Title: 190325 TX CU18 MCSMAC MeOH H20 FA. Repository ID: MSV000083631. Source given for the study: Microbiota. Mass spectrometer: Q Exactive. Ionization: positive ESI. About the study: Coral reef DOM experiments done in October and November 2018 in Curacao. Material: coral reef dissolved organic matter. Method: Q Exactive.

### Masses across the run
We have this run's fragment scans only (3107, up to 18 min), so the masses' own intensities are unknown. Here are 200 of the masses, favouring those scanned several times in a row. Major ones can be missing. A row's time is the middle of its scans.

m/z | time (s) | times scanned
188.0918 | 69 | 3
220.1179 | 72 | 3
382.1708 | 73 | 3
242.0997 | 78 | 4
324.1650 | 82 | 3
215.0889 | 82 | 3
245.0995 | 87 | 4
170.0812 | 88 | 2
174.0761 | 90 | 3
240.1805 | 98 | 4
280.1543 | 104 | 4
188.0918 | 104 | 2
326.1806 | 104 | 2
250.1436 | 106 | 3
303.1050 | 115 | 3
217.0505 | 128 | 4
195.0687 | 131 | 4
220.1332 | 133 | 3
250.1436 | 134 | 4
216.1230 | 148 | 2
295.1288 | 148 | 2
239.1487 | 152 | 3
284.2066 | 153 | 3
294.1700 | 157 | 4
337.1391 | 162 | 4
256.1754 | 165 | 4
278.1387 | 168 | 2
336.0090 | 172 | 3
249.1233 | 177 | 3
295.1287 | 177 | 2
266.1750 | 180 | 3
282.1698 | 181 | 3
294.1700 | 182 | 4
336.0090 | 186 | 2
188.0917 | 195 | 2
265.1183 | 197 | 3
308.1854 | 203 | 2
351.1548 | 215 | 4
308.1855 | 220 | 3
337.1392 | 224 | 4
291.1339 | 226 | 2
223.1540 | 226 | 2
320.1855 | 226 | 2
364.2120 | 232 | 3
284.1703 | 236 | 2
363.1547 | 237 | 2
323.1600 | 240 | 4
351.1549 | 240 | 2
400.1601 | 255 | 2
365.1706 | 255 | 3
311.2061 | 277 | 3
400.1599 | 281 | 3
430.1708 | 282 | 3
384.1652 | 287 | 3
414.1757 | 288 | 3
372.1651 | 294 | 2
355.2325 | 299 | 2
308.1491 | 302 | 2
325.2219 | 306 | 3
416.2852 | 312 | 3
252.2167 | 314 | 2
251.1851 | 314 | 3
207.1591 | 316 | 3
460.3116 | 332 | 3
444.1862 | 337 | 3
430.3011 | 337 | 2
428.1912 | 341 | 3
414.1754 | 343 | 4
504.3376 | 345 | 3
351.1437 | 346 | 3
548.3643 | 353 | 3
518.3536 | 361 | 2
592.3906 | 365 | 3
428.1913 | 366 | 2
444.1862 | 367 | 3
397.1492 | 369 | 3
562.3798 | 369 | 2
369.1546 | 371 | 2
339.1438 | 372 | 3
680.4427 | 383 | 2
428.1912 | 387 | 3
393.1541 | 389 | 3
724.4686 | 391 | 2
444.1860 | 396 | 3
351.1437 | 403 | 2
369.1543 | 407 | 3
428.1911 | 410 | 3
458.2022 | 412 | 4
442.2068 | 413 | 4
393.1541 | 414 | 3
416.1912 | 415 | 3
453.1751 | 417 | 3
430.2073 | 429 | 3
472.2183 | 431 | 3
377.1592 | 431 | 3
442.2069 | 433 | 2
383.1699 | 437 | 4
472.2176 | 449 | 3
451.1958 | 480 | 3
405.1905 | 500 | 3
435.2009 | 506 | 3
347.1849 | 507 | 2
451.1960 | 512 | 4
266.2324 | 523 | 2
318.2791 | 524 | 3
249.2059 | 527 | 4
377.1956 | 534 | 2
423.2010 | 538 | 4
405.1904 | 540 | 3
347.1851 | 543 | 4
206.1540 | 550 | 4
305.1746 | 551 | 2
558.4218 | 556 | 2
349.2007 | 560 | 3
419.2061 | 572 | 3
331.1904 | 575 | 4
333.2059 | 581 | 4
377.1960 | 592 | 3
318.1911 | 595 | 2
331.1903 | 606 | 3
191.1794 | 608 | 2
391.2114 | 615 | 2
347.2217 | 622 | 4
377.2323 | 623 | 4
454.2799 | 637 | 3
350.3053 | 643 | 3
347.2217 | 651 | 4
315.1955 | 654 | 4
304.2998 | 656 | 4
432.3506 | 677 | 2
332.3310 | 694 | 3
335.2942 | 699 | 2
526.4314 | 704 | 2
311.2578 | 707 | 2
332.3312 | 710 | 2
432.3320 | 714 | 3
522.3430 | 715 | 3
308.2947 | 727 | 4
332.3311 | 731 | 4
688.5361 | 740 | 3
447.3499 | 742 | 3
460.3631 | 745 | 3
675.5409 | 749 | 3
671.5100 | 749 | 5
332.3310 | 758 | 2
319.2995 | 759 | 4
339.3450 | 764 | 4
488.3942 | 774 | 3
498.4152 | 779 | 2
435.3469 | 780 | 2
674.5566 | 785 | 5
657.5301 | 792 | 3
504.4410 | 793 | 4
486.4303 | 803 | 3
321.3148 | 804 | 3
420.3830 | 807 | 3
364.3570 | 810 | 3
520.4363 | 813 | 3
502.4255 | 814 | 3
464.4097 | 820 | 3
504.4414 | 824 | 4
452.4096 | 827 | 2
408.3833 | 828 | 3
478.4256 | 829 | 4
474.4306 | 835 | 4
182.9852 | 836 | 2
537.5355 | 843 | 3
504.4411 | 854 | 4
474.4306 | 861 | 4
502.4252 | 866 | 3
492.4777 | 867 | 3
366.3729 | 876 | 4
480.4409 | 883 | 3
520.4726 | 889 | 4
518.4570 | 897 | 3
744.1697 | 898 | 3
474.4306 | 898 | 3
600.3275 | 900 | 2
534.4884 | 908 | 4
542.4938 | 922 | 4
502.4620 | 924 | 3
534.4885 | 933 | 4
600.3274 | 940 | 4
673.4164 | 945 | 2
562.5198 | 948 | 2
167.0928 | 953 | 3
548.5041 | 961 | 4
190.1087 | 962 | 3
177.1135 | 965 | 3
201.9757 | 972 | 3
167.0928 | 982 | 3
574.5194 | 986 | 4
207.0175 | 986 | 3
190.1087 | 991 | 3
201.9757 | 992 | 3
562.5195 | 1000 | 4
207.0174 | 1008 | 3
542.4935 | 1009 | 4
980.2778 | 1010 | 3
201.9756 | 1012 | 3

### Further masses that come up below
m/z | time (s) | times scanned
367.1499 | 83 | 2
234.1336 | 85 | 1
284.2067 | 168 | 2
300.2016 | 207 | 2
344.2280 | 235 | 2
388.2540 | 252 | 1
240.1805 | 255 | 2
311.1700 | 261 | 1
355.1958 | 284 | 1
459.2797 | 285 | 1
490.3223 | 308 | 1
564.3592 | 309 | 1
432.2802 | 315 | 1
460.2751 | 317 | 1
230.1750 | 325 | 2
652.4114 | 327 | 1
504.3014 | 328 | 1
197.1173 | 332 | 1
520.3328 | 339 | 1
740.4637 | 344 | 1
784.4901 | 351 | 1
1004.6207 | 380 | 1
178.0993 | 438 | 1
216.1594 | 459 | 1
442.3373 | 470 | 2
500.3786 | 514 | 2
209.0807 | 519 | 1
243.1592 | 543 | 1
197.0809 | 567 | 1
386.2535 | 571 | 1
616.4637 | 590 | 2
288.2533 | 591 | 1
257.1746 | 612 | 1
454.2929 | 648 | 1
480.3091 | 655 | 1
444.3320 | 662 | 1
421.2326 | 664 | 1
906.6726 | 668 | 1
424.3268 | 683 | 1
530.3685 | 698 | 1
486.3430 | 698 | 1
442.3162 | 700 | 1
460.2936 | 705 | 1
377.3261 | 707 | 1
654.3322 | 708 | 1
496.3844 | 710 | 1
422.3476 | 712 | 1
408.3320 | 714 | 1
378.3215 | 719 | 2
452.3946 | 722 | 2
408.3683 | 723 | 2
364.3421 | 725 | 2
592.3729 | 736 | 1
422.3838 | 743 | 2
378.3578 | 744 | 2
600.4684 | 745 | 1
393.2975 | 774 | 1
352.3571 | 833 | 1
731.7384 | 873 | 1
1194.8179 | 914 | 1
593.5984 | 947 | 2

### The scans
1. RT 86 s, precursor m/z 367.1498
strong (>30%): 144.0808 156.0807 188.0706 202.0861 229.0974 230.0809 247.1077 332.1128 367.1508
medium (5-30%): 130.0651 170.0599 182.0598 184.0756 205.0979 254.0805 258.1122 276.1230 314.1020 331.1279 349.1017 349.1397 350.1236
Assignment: Likely 1-beta-D-Glucopyranosyl-L-tryptophan, NC(Cc1cn(C2OC(CO)C(O)C(O)C2O)c2ccccc12)C(=O)O or a close isomer (C17H22N2O7, [M+H]+). Confidence 0.75.
Peak formulas, by exact mass:
130.0651 C9H8N+
144.0808 C10H10N+
156.0807 C11H10N+
170.0599 C11H8NO+
182.0598 C12H8NO+
184.0756 C12H10NO+
188.0706 C11H10NO2+
202.0861 C12H12NO2+
205.0979 C11H13N2O2+
229.0974 C13H13N2O2+
230.0809 C13H12NO3+
247.1077 C13H15N2O3+
258.1122 C15H16NO3+
276.1230 C15H18NO4+
332.1128 C17H18NO6+
349.1397 C17H21N2O6+
350.1236 C17H20NO7+
367.1508 C17H23N2O7+ precursor

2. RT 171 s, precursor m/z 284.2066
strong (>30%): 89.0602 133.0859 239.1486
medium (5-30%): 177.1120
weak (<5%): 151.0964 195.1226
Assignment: [M+NH4]+ of C12H26O6; best candidate, uncertain: 3,6,9,12,15-Pentaoxaheptadecan-1-ol, CCOCCOCCOCCOCCOCCO. Confidence 0.55. Class: Organooxygen compounds.
Peak formulas, by exact mass:
89.0602 C4H9O2+
133.0859 C6H13O3+
151.0964 C6H15O4+
239.1486 C10H23O6+
Candidates for C12H26O6 [M+NH4]+, with the chance of each:
0.55 3,6,9,12,15-Pentaoxaheptadecan-1-ol, CCOCCOCCOCCOCCOCCO
0.45 none of these

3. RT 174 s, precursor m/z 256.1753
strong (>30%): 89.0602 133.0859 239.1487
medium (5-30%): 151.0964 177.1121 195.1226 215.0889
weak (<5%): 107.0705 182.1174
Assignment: [M+NH4]+ of C10H22O6: pentaethylene glycol, OCCOCCOCCOCCOCCO. Confidence 0.91. Class: Organooxygen compounds.
Peak formulas, by exact mass:
89.0602 C4H9O2+
133.0859 C6H13O3+
151.0964 C6H15O4+
177.1121 C8H17O4+
195.1226 C8H19O5+
239.1487 C10H23O6+
Candidates for C10H22O6 [M+NH4]+, with the chance of each:
0.91 pentaethylene glycol, OCCOCCOCCOCCOCCO
0.09 none of these

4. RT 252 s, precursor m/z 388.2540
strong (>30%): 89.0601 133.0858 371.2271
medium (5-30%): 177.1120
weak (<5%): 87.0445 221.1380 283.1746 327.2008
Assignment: [M+NH4]+ of C16H34O9: Octaethylene glycol, OCCOCCOCCOCCOCCOCCOCCOCCO. Confidence 0.92. Class: Organooxygen compounds.
Peak formulas, by exact mass:
89.0601 C4H9O2+
133.0858 C6H13O3+
177.1120 C8H17O4+
Candidates for C16H34O9 [M+NH4]+, with the chance of each:
0.92 Octaethylene glycol, OCCOCCOCCOCCOCCOCCOCCOCCO
0.08 none of these

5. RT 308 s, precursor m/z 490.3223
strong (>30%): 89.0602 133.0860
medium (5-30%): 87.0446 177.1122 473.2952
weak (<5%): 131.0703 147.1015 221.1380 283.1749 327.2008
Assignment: [M+NH4]+ of C21H44O11, probably COCCOCCOCCOCCOCCOCCOCCOCCOCCOCCO. Confidence 0.72. Class: Organooxygen compounds.
Peak formulas, by exact mass:
87.0446 C4H7O2+
89.0602 C4H9O2+
133.0860 C6H13O3+
147.1015 C7H15O3+
177.1122 C8H17O4+
Candidates for C21H44O11 [M+NH4]+, with the chance of each:
0.72 COCCOCCOCCOCCOCCOCCOCCOCCOCCOCCO
0.28 none of these

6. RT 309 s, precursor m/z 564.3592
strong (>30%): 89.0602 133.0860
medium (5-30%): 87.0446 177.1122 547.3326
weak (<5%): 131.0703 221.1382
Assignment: [M+NH4]+ of dodecaethylene glycol (C24H50O13); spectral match. OCCOCCOCCOCCOCCOCCOCCOCCOCCOCCOCCOCCO. Compound class: Organooxygen compounds.
Peak formulas, by exact mass:
87.0446 C4H7O2+
89.0602 C4H9O2+
131.0703 C6H11O3+
133.0860 C6H13O3+
177.1122 C8H17O4+
221.1382 C10H21O5+
547.3326 C24H51O13+

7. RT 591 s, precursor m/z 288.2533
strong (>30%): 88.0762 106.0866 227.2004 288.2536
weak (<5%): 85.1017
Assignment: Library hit: Lauryl diethanolamide; C16H33NO3; [M+H]+; CCCCCCCCCCCC(=O)N(CCO)CCO. The spectrum does not place double bonds or branches. Belongs to Fatty Acyls.
Peak formulas, by exact mass:
85.1017 C6H13+
88.0762 C4H10NO+
106.0866 C4H12NO2+
227.2004 C14H27O2+
288.2536 C16H34NO3+ precursor

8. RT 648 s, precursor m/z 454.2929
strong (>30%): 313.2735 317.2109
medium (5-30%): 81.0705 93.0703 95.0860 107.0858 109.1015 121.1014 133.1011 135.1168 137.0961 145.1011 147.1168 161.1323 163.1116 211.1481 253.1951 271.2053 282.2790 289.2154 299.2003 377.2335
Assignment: Level 3: LPE 16:0 | C21H44NO7P | [M+H]+.
Peak formulas, by exact mass:
81.0705 C6H9+
93.0703 C7H9+
95.0860 C7H11+
107.0858 C8H11+
109.1015 C8H13+
121.1014 C9H13+
133.1011 C10H13+
135.1168 C10H15+
137.0961 C9H13O+
145.1011 C11H13+
147.1168 C11H15+
161.1323 C12H17+
163.1116 C11H15O+
211.1481 C16H19+
271.2053 C19H27O+
282.2790 C18H36NO+
313.2735 C19H37O3+
317.2109 C20H29O3+

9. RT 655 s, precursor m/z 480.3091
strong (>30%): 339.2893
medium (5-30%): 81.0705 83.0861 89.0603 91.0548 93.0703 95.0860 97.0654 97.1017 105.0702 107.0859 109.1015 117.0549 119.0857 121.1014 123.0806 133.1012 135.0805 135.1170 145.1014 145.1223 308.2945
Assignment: LPE 18:1, C23H46NO7P, [M+H]+; lysophosphatidylethanolamine by its class-specific fragments.
Peak formulas, by exact mass:
81.0705 C6H9+
83.0861 C6H11+
89.0603 C4H9O2+
91.0548 C7H7+
93.0703 C7H9+
95.0860 C7H11+
97.0654 C6H9O+
97.1017 C7H13+
105.0702 C8H9+
107.0859 C8H11+
109.1015 C8H13+
117.0549 C5H9O3+
119.0857 C9H11+
121.1014 C9H13+
123.0806 C8H11O+
133.1012 C10H13+
135.0805 C9H11O+
135.1170 C10H15+
145.1014 C11H13+
145.1223 C8H17O2+
308.2945 C20H38NO+
339.2893 C21H39O3+

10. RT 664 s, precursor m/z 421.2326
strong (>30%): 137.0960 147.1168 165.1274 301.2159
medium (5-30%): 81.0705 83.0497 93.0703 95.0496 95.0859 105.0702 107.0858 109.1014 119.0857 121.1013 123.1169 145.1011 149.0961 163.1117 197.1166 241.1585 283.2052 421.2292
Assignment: [M+Na]+ of C18H39O7P, probably Tri(butoxyethyl)phosphate, CCCCOCCOP(=O)(OCCOCCCC)OCCOCCCC. Confidence 0.85. Class: Organic phosphoric acids and derivatives. Another ion of the same compound would help confirm this.
Peak formulas, by exact mass:
81.0705 C6H9+
83.0497 C5H7O+
93.0703 C7H9+
95.0496 C6H7O+
95.0859 C7H11+
105.0702 C8H9+
107.0858 C8H11+
109.1014 C8H13+
119.0857 C9H11+
121.1013 C9H13+
123.1169 C9H15+
137.0960 C9H13O+
145.1011 C11H13+
147.1168 C11H15+
149.0961 C10H13O+
163.1117 C11H15O+
165.1274 C11H17O+
421.2292 C18H39NaO7P+ precursor

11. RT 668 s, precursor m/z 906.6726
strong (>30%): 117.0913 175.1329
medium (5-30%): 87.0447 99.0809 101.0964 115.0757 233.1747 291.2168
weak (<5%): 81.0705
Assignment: [M+NH4]+ of C45H92O16, probably CC(O)COC(C)COC(C)COC(C)COC(C)COC(C)COC(C)COC(C)COC(C)COC(C)COC(C)COC(C)COC(C)COC(C)COC(C)CO. Confidence 0.77. Class: Organooxygen compounds.
Peak formulas, by exact mass:
87.0447 C4H7O2+
99.0809 C6H11O+
101.0964 C6H13O+
115.0757 C6H11O2+
117.0913 C6H13O2+
175.1329 C9H19O3+
233.1747 C12H25O4+
291.2168 C15H31O5+
Candidates for C45H92O16 [M+NH4]+, with the chance of each:
0.77 CC(O)COC(C)COC(C)COC(C)COC(C)COC(C)COC(C)COC(C)COC(C)COC(C)COC(C)COC(C)COC(C)COC(C)COC(C)CO
0.23 none of these

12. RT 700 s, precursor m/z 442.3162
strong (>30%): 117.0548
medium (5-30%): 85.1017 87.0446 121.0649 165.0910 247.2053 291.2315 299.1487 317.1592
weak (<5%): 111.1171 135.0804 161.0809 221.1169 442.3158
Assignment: Tentatively CCCCCCCCCc1ccc(OCCOCCOCCOCC(=O)OC)cc1 or a related isomer (C24H40O6, [M+NH4]+). Confidence 0.52. Class: Phenol ethers.
Peak formulas, by exact mass:
85.1017 C6H13+
87.0446 C4H7O2+
117.0548 C5H9O3+
121.0649 C8H9O+
165.0910 C10H13O2+
221.1169 C13H17O3+
247.2053 C17H27O+
299.1487 C15H23O6+
442.3158 C24H44NO6+ precursor
Candidates for C24H40O6 [M+NH4]+, with the chance of each:
0.43 CCCCCCCCCc1ccc(OCCOCCOCCOCC(=O)OC)cc1
0.04 CCCCCCC(C)(C)c1ccc(OCCOCCOCCOCC(=O)OC)cc1 (in silico)
0.53 none of these

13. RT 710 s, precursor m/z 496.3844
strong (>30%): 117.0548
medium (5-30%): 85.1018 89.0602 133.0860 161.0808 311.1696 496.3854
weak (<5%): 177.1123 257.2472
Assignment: Likely CCCCCCCCCCCCOCCOCCOCCOCCOCCOCC(=O)OC or a close isomer (C25H50O8, [M+NH4]+). Confidence 0.74. Class: Carboxylic acids and derivatives.
Peak formulas, by exact mass:
85.1018 C6H13+
89.0602 C4H9O2+
117.0548 C5H9O3+
133.0860 C6H13O3+
161.0808 C7H13O4+
257.2472 C16H33O2+
496.3854 C25H54NO8+ precursor

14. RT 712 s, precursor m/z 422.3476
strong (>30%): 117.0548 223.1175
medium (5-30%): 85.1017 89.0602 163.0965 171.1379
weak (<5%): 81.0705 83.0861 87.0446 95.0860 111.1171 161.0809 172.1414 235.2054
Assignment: Tentatively methyl 2-[2-[2-(2-tridecoxyethoxy)ethoxy]ethoxy]acetate, CCCCCCCCCCCCCOCCOCCOCCOCC(=O)OC or a related isomer (C22H44O6, [M+NH4]+). Confidence 0.59.
Peak formulas, by exact mass:
81.0705 C6H9+
85.1017 C6H13+
87.0446 C4H7O2+
95.0860 C7H11+
117.0548 C5H9O3+
163.0965 C7H15O4+
171.1379 C10H19O2+
223.1175 C9H19O6+

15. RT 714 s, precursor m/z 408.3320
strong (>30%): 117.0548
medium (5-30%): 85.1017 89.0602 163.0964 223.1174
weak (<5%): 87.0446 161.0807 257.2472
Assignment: Likely methyl 2-[2-[2-(2-dodecoxyethoxy)ethoxy]ethoxy]acetate, CCCCCCCCCCCCOCCOCCOCCOCC(=O)OC or a close isomer (C21H42O6, [M+NH4]+). Confidence 0.73. Class: Carboxylic acids and derivatives.
Peak formulas, by exact mass:
85.1017 C6H13+
87.0446 C4H7O2+
117.0548 C5H9O3+
163.0964 C7H15O4+
223.1174 C9H19O6+

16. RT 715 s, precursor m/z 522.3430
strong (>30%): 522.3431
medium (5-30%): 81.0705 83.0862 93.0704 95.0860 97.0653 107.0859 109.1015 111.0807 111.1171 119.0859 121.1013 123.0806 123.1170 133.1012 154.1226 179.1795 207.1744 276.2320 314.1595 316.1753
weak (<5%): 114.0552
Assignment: Tentatively Methyl tumonoate B, CCCCCCCC=C(C)C(O)C(C)C(=O)N1CCCC1C(=O)OC(C(=O)OC(C)C(=O)OC)C(C)CC or a related isomer (C29H49NO8, [M+H-H2O]+). Confidence 0.51. Class: Peptidomimetics.
Peak formulas, by exact mass:
81.0705 C6H9+
83.0862 C6H11+
93.0704 C7H9+
95.0860 C7H11+
97.0653 C6H9O+
107.0859 C8H11+
109.1015 C8H13+
111.0807 C7H11O+
111.1171 C8H15+
114.0552 C5H8NO2+
119.0859 C9H11+
121.1013 C9H13+
123.0806 C8H11O+
123.1170 C9H15+
133.1012 C10H13+
154.1226 C9H16NO+
179.1795 C13H23+
207.1744 C14H23O+
276.2320 C18H30NO+
316.1753 C15H26NO6+
522.3431 C29H48NO7+ precursor
Candidates for C29H49NO8 [M+H-H2O]+, with the chance of each:
0.27 Methyl tumonoate B, CCCCCCCC=C(C)C(O)C(C)C(=O)N1CCCC1C(=O)OC(C(=O)OC(C)C(=O)OC)C(C)CC
0.73 none of these

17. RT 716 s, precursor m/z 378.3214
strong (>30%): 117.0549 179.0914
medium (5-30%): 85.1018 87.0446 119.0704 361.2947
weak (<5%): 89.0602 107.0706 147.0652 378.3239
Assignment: Tentatively methyl 2-[2-(2-tridecoxyethoxy)ethoxy]acetate, CCCCCCCCCCCCCOCCOCCOCC(=O)OC or a related isomer (C20H40O5, [M+NH4]+). Confidence 0.54.
Peak formulas, by exact mass:
85.1018 C6H13+
87.0446 C4H7O2+
107.0706 C4H11O3+
117.0549 C5H9O3+
119.0704 C5H11O3+
179.0914 C7H15O5+
361.2947 C20H41O5+
378.3239 C20H44NO5+ precursor

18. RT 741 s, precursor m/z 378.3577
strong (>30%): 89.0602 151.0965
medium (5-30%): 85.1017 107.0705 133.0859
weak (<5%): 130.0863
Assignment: Tentatively 2-[2-(2-pentadecoxyethoxy)ethoxy]ethanol, CCCCCCCCCCCCCCCOCCOCCOCCO or a related isomer (C21H44O4, [M+NH4]+). Confidence 0.65. Class: Organooxygen compounds.
Peak formulas, by exact mass:
85.1017 C6H13+
107.0705 C4H11O3+
151.0965 C6H15O4+

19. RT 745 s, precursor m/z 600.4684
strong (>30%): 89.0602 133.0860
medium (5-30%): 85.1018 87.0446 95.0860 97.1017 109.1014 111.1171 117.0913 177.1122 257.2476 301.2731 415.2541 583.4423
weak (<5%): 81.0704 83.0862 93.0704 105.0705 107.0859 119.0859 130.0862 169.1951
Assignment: Formula C30H62O10, ion [M+NH4]+. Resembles Polidocanol (CCCCCCCCCCCCOCCOCCOCCOCCOCCOCCOCCOCCOCCO) but not peak for peak; possibly an isomer. The spectrum does not place double bonds or branches. (Organic oxygen compounds / Organooxygen compounds).
Peak formulas, by exact mass:
83.0862 C6H11+
85.1018 C6H13+
87.0446 C4H7O2+
89.0602 C4H9O2+
97.1017 C7H13+
111.1171 C8H15+
117.0913 C6H13O2+
133.0860 C6H13O3+
169.1951 C12H25+
177.1122 C8H17O4+
257.2476 C16H33O2+
415.2541 C18H39O10+
583.4423 C30H63O10+

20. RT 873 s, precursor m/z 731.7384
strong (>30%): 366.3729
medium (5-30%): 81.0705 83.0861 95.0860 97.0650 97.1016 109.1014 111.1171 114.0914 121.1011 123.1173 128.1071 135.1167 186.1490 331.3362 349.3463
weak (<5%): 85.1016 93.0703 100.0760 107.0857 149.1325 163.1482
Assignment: Tentatively the lipid FA 24:1 amide (C24H47NO, [2M+H]+). Another ion of the same compound would help confirm this. Confidence 0.74.
Peak formulas, by exact mass:
81.0705 C6H9+
83.0861 C6H11+
85.1016 C6H13+
93.0703 C7H9+
95.0860 C7H11+
97.0650 C6H9O+
97.1016 C7H13+
100.0760 C5H10NO+
107.0857 C8H11+
109.1014 C8H13+
111.1171 C8H15+
114.0914 C6H12NO+
121.1011 C9H13+
123.1173 C9H15+
128.1071 C7H14NO+
135.1167 C10H15+
149.1325 C11H17+
163.1482 C12H19+
186.1490 C10H20NO2+
331.3362 C24H43+
349.3463 C24H45O+
366.3729 C24H48NO+

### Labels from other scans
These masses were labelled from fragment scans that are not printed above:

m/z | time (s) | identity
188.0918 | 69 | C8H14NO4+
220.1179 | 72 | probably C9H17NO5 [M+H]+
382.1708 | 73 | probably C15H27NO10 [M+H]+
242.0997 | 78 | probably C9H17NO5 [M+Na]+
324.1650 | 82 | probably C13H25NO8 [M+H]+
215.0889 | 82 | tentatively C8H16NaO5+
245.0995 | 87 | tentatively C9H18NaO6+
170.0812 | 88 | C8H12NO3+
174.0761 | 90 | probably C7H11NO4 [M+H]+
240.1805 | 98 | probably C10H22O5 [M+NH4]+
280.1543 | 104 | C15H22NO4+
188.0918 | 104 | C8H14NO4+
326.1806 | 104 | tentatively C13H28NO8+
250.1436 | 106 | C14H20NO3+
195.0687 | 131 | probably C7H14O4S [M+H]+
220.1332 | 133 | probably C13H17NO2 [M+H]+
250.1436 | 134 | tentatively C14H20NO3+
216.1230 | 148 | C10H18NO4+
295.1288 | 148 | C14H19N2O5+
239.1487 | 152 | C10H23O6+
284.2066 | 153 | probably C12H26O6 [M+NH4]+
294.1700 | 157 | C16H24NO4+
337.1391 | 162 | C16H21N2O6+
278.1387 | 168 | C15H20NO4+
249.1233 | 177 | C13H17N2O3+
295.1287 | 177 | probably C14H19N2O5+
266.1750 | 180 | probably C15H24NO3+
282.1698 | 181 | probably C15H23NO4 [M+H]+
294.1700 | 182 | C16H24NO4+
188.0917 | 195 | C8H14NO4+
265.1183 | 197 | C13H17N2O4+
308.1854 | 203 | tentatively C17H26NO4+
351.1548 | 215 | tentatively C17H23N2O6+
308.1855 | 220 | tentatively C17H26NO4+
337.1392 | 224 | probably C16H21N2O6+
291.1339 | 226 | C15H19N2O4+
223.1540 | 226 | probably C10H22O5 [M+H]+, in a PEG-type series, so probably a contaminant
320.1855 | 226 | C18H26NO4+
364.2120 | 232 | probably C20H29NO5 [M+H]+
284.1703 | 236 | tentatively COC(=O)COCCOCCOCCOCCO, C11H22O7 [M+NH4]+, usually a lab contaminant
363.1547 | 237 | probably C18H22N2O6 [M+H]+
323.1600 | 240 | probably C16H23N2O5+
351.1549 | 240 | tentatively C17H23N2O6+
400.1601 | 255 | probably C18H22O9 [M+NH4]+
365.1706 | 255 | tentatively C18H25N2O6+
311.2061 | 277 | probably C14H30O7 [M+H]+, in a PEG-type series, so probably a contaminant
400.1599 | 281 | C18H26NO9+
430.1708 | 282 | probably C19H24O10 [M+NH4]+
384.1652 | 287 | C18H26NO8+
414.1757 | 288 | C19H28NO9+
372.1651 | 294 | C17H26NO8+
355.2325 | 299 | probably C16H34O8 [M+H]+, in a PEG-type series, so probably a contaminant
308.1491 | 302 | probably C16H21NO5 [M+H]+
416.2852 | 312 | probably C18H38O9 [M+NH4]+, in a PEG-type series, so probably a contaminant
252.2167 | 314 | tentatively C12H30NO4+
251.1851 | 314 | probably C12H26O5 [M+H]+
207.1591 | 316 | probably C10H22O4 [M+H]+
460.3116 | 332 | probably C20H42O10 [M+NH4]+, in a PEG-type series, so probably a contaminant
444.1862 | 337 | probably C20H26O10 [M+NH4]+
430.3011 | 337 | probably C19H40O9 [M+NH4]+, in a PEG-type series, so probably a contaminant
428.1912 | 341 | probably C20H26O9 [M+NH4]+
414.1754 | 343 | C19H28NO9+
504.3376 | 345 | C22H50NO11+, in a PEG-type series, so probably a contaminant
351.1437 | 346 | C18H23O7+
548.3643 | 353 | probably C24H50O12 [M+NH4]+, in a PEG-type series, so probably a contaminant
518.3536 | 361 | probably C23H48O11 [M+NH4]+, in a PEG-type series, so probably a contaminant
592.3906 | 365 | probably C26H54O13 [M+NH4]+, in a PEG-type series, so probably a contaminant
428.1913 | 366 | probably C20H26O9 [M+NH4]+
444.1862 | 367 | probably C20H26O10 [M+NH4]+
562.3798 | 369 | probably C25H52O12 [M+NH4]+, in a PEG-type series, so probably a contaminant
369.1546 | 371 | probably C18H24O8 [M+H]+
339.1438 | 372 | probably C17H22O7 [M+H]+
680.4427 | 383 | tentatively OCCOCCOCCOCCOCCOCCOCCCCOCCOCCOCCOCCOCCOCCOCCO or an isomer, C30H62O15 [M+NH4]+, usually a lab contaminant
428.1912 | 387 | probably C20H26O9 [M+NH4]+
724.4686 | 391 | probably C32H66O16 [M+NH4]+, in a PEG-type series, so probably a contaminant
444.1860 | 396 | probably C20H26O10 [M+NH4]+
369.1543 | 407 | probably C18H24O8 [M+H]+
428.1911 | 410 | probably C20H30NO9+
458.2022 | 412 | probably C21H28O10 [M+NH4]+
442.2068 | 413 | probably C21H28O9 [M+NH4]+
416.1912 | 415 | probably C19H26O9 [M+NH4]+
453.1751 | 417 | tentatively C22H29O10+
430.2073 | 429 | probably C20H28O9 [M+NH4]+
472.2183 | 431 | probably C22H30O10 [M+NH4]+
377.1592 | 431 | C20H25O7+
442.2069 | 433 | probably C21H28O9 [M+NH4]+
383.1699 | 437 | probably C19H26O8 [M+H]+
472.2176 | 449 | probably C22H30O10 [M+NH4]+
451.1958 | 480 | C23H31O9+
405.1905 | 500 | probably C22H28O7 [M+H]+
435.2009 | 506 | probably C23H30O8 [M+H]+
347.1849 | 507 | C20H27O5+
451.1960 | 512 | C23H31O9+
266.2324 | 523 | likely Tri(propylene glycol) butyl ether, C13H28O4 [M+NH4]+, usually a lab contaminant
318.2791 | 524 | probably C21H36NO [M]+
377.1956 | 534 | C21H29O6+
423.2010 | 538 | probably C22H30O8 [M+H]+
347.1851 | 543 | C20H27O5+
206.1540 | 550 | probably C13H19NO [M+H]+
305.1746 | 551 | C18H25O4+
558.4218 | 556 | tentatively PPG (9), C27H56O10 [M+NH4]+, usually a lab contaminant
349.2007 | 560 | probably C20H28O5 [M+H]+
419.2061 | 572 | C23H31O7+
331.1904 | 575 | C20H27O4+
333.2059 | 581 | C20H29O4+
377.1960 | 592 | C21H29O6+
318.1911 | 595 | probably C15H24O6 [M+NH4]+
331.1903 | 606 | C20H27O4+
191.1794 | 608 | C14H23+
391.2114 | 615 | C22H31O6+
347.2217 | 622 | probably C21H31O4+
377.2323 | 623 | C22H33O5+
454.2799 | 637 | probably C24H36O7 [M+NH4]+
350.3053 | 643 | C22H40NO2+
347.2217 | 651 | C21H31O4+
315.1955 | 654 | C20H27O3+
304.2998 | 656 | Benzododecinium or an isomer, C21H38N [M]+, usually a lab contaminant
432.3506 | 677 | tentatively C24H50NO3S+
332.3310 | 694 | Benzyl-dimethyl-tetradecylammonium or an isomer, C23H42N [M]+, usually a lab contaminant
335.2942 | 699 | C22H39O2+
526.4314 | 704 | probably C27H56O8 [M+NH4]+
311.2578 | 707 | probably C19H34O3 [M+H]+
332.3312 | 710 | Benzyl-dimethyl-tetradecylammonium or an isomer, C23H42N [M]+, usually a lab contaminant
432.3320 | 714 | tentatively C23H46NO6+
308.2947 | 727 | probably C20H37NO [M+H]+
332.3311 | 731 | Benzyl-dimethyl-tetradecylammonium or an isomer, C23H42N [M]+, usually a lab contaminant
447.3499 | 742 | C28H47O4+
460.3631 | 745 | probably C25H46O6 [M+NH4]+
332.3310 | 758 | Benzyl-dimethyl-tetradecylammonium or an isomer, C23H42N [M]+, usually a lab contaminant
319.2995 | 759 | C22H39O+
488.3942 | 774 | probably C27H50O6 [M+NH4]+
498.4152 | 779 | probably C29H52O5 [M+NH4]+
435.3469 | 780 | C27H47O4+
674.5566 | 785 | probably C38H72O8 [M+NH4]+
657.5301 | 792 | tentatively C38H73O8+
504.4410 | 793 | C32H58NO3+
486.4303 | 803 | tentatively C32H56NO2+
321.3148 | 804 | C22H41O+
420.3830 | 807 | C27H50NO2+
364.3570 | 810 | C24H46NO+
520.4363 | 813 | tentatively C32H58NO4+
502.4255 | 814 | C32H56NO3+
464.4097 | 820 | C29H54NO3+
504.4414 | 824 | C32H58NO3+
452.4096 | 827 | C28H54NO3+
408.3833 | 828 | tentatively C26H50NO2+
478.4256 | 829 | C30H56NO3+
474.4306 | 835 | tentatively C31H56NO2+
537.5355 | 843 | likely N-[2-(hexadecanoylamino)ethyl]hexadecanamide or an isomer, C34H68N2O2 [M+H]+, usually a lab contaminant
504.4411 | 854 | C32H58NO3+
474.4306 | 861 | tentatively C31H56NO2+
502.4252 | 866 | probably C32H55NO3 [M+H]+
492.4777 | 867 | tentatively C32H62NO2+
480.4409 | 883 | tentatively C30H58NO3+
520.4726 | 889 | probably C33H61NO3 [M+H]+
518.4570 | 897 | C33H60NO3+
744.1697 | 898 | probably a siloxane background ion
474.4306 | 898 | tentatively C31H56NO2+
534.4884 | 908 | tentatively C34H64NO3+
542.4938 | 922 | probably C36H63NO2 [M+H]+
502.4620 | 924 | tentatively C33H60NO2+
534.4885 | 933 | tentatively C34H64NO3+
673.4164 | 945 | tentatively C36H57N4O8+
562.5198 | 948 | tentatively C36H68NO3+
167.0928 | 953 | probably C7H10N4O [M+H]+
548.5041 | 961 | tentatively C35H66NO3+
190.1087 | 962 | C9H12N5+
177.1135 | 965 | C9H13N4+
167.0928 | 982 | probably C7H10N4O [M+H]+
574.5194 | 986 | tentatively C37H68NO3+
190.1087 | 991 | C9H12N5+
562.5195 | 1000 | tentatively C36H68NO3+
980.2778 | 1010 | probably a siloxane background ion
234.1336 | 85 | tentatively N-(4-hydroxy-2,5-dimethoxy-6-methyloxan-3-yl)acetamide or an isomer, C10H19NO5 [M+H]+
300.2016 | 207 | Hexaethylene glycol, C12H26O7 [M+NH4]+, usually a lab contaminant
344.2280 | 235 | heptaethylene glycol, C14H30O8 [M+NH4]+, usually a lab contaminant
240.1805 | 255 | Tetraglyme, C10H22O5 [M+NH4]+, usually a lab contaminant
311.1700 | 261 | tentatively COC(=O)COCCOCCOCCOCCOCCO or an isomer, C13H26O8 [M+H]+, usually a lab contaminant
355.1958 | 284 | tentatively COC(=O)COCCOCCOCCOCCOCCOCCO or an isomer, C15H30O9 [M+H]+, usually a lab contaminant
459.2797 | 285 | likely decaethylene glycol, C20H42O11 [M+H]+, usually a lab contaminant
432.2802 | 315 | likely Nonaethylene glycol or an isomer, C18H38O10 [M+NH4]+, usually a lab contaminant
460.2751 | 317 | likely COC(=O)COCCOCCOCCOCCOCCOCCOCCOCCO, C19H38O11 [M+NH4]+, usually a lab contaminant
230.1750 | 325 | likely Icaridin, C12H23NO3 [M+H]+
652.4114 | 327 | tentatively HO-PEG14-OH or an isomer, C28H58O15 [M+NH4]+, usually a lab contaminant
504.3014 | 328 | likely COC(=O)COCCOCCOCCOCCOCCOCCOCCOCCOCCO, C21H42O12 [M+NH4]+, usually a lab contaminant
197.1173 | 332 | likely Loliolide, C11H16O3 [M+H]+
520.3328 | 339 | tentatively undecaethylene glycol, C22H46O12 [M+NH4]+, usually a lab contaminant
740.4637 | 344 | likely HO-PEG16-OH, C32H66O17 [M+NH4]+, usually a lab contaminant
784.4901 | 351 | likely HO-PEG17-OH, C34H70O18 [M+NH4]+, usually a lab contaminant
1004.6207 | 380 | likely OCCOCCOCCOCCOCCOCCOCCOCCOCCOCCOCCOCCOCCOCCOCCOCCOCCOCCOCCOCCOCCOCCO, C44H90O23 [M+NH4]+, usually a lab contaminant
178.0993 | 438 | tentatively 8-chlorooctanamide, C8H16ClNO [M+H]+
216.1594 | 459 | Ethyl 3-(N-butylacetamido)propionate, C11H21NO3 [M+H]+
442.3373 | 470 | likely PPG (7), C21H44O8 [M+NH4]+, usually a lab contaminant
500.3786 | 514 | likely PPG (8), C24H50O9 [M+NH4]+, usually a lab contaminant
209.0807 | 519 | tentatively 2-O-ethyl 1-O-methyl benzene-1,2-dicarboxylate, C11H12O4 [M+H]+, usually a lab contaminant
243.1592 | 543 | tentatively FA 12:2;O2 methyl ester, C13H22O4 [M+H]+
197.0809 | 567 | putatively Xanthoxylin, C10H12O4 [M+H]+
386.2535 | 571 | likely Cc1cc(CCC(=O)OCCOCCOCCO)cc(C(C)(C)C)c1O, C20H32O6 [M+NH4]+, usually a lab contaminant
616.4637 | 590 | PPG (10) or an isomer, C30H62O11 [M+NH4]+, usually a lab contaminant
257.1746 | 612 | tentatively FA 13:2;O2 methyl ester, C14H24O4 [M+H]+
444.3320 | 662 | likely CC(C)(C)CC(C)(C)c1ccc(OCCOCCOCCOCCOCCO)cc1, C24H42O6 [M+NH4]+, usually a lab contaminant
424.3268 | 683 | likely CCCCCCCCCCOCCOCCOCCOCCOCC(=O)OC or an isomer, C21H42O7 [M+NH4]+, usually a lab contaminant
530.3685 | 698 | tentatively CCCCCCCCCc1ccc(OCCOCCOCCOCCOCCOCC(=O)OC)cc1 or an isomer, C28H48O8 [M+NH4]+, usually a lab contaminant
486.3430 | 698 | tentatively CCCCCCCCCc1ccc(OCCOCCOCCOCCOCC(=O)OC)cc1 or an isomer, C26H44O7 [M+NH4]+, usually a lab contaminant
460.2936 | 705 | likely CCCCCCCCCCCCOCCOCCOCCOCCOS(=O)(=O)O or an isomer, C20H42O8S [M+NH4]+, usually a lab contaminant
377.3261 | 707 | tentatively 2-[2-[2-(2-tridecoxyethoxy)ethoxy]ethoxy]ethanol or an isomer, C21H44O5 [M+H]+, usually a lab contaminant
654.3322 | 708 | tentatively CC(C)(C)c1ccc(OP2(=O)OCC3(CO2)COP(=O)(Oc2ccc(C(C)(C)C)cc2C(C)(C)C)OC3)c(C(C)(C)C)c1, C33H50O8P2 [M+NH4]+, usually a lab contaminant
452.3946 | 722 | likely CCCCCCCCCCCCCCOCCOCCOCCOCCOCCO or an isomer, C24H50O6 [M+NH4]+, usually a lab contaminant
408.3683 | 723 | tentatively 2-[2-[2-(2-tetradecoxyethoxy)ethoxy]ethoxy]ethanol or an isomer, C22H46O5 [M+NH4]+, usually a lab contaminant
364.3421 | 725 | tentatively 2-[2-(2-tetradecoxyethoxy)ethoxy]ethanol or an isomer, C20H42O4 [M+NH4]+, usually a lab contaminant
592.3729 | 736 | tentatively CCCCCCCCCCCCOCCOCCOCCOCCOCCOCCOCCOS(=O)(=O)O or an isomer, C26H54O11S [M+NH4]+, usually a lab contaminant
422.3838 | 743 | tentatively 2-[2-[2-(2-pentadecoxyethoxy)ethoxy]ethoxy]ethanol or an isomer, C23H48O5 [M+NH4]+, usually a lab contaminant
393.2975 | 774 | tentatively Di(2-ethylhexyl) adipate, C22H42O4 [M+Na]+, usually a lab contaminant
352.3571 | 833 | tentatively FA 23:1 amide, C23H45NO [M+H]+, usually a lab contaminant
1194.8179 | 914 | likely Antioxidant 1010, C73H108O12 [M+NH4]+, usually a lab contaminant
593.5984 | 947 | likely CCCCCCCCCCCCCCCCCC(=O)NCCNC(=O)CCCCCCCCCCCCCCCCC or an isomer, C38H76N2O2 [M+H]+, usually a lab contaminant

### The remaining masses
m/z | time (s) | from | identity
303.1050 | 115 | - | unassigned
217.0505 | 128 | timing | probably [M+Na]+ of the molecule that gives 195.0687 (C7H14O4S)
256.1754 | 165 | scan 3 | pentaethylene glycol, C10H22O6 [M+NH4]+, usually a lab contaminant
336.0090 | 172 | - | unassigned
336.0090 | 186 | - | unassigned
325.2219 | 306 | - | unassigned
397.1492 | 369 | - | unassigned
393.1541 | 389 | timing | probably [M+H-H2O]+ of the molecule that gives 428.1912 (C20H26O9)
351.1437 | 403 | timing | probably [M+H-H2O]+ of the molecule that gives 369.1543 (C18H24O8)
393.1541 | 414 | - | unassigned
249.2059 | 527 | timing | probably [M+H]+ of the molecule that gives 266.2324 (likely Tri(propylene glycol) butyl ether), usually a lab contaminant
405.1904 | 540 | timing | probably [M+H-H2O]+ of the molecule that gives 423.2010 (C22H30O8)
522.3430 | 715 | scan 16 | tentatively Methyl tumonoate B or an isomer, C29H49NO8 [M+H-H2O]+
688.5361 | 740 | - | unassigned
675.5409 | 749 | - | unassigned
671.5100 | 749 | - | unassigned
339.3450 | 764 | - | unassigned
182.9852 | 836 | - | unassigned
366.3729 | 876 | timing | probably [M+H]+ of the molecule that gives 731.7384 (tentatively FA 24:1 amide), usually a lab contaminant
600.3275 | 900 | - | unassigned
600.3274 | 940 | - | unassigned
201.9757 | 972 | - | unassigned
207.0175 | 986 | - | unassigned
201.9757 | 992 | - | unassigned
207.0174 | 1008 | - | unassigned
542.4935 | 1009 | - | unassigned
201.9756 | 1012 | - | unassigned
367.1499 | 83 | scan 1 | likely 1-beta-D-Glucopyranosyl-L-tryptophan or an isomer, C17H22N2O7 [M+H]+
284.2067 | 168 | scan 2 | tentatively 3,6,9,12,15-Pentaoxaheptadecan-1-ol, C12H26O6 [M+NH4]+, usually a lab contaminant
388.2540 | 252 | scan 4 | Octaethylene glycol, C16H34O9 [M+NH4]+, usually a lab contaminant
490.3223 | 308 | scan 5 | likely COCCOCCOCCOCCOCCOCCOCCOCCOCCOCCO, C21H44O11 [M+NH4]+, usually a lab contaminant
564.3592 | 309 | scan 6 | putatively dodecaethylene glycol, C24H50O13 [M+NH4]+, usually a lab contaminant
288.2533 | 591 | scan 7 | putatively Lauryl diethanolamide or an isomer, C16H33NO3 [M+H]+, usually a lab contaminant
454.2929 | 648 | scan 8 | LPE 16:0, C21H44NO7P [M+H]+
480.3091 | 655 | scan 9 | LPE 18:1, C23H46NO7P [M+H]+
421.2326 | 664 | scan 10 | likely Tri(butoxyethyl)phosphate, C18H39O7P [M+Na]+, usually a lab contaminant
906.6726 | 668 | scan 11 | likely CC(O)COC(C)COC(C)COC(C)COC(C)COC(C)COC(C)COC(C)COC(C)COC(C)COC(C)COC(C)COC(C)COC(C)COC(C)CO, C45H92O16 [M+NH4]+, usually a lab contaminant
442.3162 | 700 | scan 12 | tentatively CCCCCCCCCc1ccc(OCCOCCOCCOCC(=O)OC)cc1 or an isomer, C24H40O6 [M+NH4]+, usually a lab contaminant
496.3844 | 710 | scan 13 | likely CCCCCCCCCCCCOCCOCCOCCOCCOCCOCC(=O)OC or an isomer, C25H50O8 [M+NH4]+, usually a lab contaminant
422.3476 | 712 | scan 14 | tentatively methyl 2-[2-[2-(2-tridecoxyethoxy)ethoxy]ethoxy]acetate or an isomer, C22H44O6 [M+NH4]+, usually a lab contaminant
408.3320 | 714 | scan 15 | likely methyl 2-[2-[2-(2-dodecoxyethoxy)ethoxy]ethoxy]acetate or an isomer, C21H42O6 [M+NH4]+, usually a lab contaminant
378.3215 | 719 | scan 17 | tentatively methyl 2-[2-(2-tridecoxyethoxy)ethoxy]acetate or an isomer, C20H40O5 [M+NH4]+, usually a lab contaminant
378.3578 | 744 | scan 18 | tentatively 2-[2-(2-pentadecoxyethoxy)ethoxy]ethanol or an isomer, C21H44O4 [M+NH4]+, usually a lab contaminant
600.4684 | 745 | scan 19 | tentatively Polidocanol or an isomer, C30H62O10 [M+NH4]+, usually a lab contaminant
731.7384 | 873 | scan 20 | tentatively FA 24:1 amide, C24H47NO [2M+H]+, usually a lab contaminant

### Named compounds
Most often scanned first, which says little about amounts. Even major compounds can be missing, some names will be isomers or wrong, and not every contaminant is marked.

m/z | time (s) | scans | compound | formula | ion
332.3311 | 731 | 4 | Benzyl-dimethyl-tetradecylammonium or an isomer, usually a lab contaminant | C23H42N | [M]+
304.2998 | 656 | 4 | Benzododecinium or an isomer, usually a lab contaminant | C21H38N | [M]+
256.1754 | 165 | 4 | pentaethylene glycol, usually a lab contaminant | C10H22O6 | [M+NH4]+
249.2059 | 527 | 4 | likely Tri(propylene glycol) butyl ether, usually a lab contaminant | C13H28O4 | probably [M+H]+
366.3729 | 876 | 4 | tentatively FA 24:1 amide, usually a lab contaminant | C24H47NO | probably [M+H]+
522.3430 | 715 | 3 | tentatively Methyl tumonoate B or an isomer | C29H49NO8 | [M+H-H2O]+
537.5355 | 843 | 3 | likely N-[2-(hexadecanoylamino)ethyl]hexadecanamide or an isomer, usually a lab contaminant | C34H68N2O2 | [M+H]+
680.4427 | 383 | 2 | tentatively OCCOCCOCCOCCOCCOCCOCCCCOCCOCCOCCOCCOCCOCCOCCO or an isomer, usually a lab contaminant | C30H62O15 | [M+NH4]+
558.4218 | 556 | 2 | tentatively PPG (9), usually a lab contaminant | C27H56O10 | [M+NH4]+
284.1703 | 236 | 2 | tentatively COC(=O)COCCOCCOCCOCCO, usually a lab contaminant | C11H22O7 | [M+NH4]+
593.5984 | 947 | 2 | likely CCCCCCCCCCCCCCCCCC(=O)NCCNC(=O)CCCCCCCCCCCCCCCCC or an isomer, usually a lab contaminant | C38H76N2O2 | [M+H]+
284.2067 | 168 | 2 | tentatively 3,6,9,12,15-Pentaoxaheptadecan-1-ol, usually a lab contaminant | C12H26O6 | [M+NH4]+
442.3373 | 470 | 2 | likely PPG (7), usually a lab contaminant | C21H44O8 | [M+NH4]+
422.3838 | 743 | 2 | tentatively 2-[2-[2-(2-pentadecoxyethoxy)ethoxy]ethoxy]ethanol or an isomer, usually a lab contaminant | C23H48O5 | [M+NH4]+
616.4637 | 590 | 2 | PPG (10) or an isomer, usually a lab contaminant | C30H62O11 | [M+NH4]+
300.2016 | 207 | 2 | Hexaethylene glycol, usually a lab contaminant | C12H26O7 | [M+NH4]+
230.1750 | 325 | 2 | likely Icaridin | C12H23NO3 | [M+H]+
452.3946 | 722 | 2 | likely CCCCCCCCCCCCCCOCCOCCOCCOCCOCCO or an isomer, usually a lab contaminant | C24H50O6 | [M+NH4]+
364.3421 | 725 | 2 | tentatively 2-[2-(2-tetradecoxyethoxy)ethoxy]ethanol or an isomer, usually a lab contaminant | C20H42O4 | [M+NH4]+
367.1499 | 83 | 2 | likely 1-beta-D-Glucopyranosyl-L-tryptophan or an isomer | C17H22N2O7 | [M+H]+
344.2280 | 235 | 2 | heptaethylene glycol, usually a lab contaminant | C14H30O8 | [M+NH4]+
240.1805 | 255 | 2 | Tetraglyme, usually a lab contaminant | C10H22O5 | [M+NH4]+
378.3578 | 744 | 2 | tentatively 2-[2-(2-pentadecoxyethoxy)ethoxy]ethanol or an isomer, usually a lab contaminant | C21H44O4 | [M+NH4]+
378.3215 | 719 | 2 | tentatively methyl 2-[2-(2-tridecoxyethoxy)ethoxy]acetate or an isomer, usually a lab contaminant | C20H40O5 | [M+NH4]+
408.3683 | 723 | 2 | tentatively 2-[2-[2-(2-tetradecoxyethoxy)ethoxy]ethoxy]ethanol or an isomer, usually a lab contaminant | C22H46O5 | [M+NH4]+
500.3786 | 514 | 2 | likely PPG (8), usually a lab contaminant | C24H50O9 | [M+NH4]+
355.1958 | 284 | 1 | tentatively COC(=O)COCCOCCOCCOCCOCCOCCO or an isomer, usually a lab contaminant | C15H30O9 | [M+H]+
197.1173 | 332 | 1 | likely Loliolide | C11H16O3 | [M+H]+
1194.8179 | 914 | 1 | likely Antioxidant 1010, usually a lab contaminant | C73H108O12 | [M+NH4]+
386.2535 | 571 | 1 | likely Cc1cc(CCC(=O)OCCOCCOCCO)cc(C(C)(C)C)c1O, usually a lab contaminant | C20H32O6 | [M+NH4]+
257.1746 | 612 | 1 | tentatively FA 13:2;O2 methyl ester | C14H24O4 | [M+H]+
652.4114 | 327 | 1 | tentatively HO-PEG14-OH or an isomer, usually a lab contaminant | C28H58O15 | [M+NH4]+
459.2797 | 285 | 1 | likely decaethylene glycol, usually a lab contaminant | C20H42O11 | [M+H]+
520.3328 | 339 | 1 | tentatively undecaethylene glycol, usually a lab contaminant | C22H46O12 | [M+NH4]+
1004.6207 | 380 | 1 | likely OCCOCCOCCOCCOCCOCCOCCOCCOCCOCCOCCOCCOCCOCCOCCOCCOCCOCCOCCOCCOCCOCCO, usually a lab contaminant | C44H90O23 | [M+NH4]+
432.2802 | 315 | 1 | likely Nonaethylene glycol or an isomer, usually a lab contaminant | C18H38O10 | [M+NH4]+
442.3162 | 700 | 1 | tentatively CCCCCCCCCc1ccc(OCCOCCOCCOCC(=O)OC)cc1 or an isomer, usually a lab contaminant | C24H40O6 | [M+NH4]+
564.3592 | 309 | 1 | putatively dodecaethylene glycol, usually a lab contaminant | C24H50O13 | [M+NH4]+
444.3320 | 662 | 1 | likely CC(C)(C)CC(C)(C)c1ccc(OCCOCCOCCOCCOCCO)cc1, usually a lab contaminant | C24H42O6 | [M+NH4]+
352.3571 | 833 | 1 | tentatively FA 23:1 amide, usually a lab contaminant | C23H45NO | [M+H]+
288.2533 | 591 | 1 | putatively Lauryl diethanolamide or an isomer, usually a lab contaminant | C16H33NO3 | [M+H]+
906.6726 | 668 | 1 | likely CC(O)COC(C)COC(C)COC(C)COC(C)COC(C)COC(C)COC(C)COC(C)COC(C)COC(C)COC(C)COC(C)COC(C)COC(C)CO, usually a lab contaminant | C45H92O16 | [M+NH4]+
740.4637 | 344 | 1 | likely HO-PEG16-OH, usually a lab contaminant | C32H66O17 | [M+NH4]+
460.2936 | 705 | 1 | likely CCCCCCCCCCCCOCCOCCOCCOCCOS(=O)(=O)O or an isomer, usually a lab contaminant | C20H42O8S | [M+NH4]+
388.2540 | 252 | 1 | Octaethylene glycol, usually a lab contaminant | C16H34O9 | [M+NH4]+
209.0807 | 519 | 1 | tentatively 2-O-ethyl 1-O-methyl benzene-1,2-dicarboxylate, usually a lab contaminant | C11H12O4 | [M+H]+
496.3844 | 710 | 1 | likely CCCCCCCCCCCCOCCOCCOCCOCCOCCOCC(=O)OC or an isomer, usually a lab contaminant | C25H50O8 | [M+NH4]+
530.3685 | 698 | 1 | tentatively CCCCCCCCCc1ccc(OCCOCCOCCOCCOCCOCC(=O)OC)cc1 or an isomer, usually a lab contaminant | C28H48O8 | [M+NH4]+
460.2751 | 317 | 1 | likely COC(=O)COCCOCCOCCOCCOCCOCCOCCOCCO, usually a lab contaminant | C19H38O11 | [M+NH4]+
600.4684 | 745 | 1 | tentatively Polidocanol or an isomer, usually a lab contaminant | C30H62O10 | [M+NH4]+
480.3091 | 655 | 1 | LPE 18:1 | C23H46NO7P | [M+H]+
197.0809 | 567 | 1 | putatively Xanthoxylin | C10H12O4 | [M+H]+
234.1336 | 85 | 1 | tentatively N-(4-hydroxy-2,5-dimethoxy-6-methyloxan-3-yl)acetamide or an isomer | C10H19NO5 | [M+H]+
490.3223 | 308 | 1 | likely COCCOCCOCCOCCOCCOCCOCCOCCOCCOCCO, usually a lab contaminant | C21H44O11 | [M+NH4]+
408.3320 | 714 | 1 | likely methyl 2-[2-[2-(2-dodecoxyethoxy)ethoxy]ethoxy]acetate or an isomer, usually a lab contaminant | C21H42O6 | [M+NH4]+
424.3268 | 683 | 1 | likely CCCCCCCCCCOCCOCCOCCOCCOCC(=O)OC or an isomer, usually a lab contaminant | C21H42O7 | [M+NH4]+
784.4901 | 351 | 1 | likely HO-PEG17-OH, usually a lab contaminant | C34H70O18 | [M+NH4]+
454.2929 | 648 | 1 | LPE 16:0 | C21H44NO7P | [M+H]+
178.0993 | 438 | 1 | tentatively 8-chlorooctanamide | C8H16ClNO | [M+H]+
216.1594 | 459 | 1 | Ethyl 3-(N-butylacetamido)propionate | C11H21NO3 | [M+H]+
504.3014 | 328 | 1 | likely COC(=O)COCCOCCOCCOCCOCCOCCOCCOCCOCCO, usually a lab contaminant | C21H42O12 | [M+NH4]+
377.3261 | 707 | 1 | tentatively 2-[2-[2-(2-tridecoxyethoxy)ethoxy]ethoxy]ethanol or an isomer, usually a lab contaminant | C21H44O5 | [M+H]+
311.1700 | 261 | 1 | tentatively COC(=O)COCCOCCOCCOCCOCCO or an isomer, usually a lab contaminant | C13H26O8 | [M+H]+
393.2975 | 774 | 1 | tentatively Di(2-ethylhexyl) adipate, usually a lab contaminant | C22H42O4 | [M+Na]+
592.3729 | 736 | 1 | tentatively CCCCCCCCCCCCOCCOCCOCCOCCOCCOCCOCCOS(=O)(=O)O or an isomer, usually a lab contaminant | C26H54O11S | [M+NH4]+
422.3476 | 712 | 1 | tentatively methyl 2-[2-[2-(2-tridecoxyethoxy)ethoxy]ethoxy]acetate or an isomer, usually a lab contaminant | C22H44O6 | [M+NH4]+
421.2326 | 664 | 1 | likely Tri(butoxyethyl)phosphate, usually a lab contaminant | C18H39O7P | [M+Na]+
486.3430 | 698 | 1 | tentatively CCCCCCCCCc1ccc(OCCOCCOCCOCCOCC(=O)OC)cc1 or an isomer, usually a lab contaminant | C26H44O7 | [M+NH4]+
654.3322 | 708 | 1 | tentatively CC(C)(C)c1ccc(OP2(=O)OCC3(CO2)COP(=O)(Oc2ccc(C(C)(C)C)cc2C(C)(C)C)OC3)c(C(C)(C)C)c1, usually a lab contaminant | C33H50O8P2 | [M+NH4]+
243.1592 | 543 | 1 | tentatively FA 12:2;O2 methyl ester | C13H22O4 | [M+H]+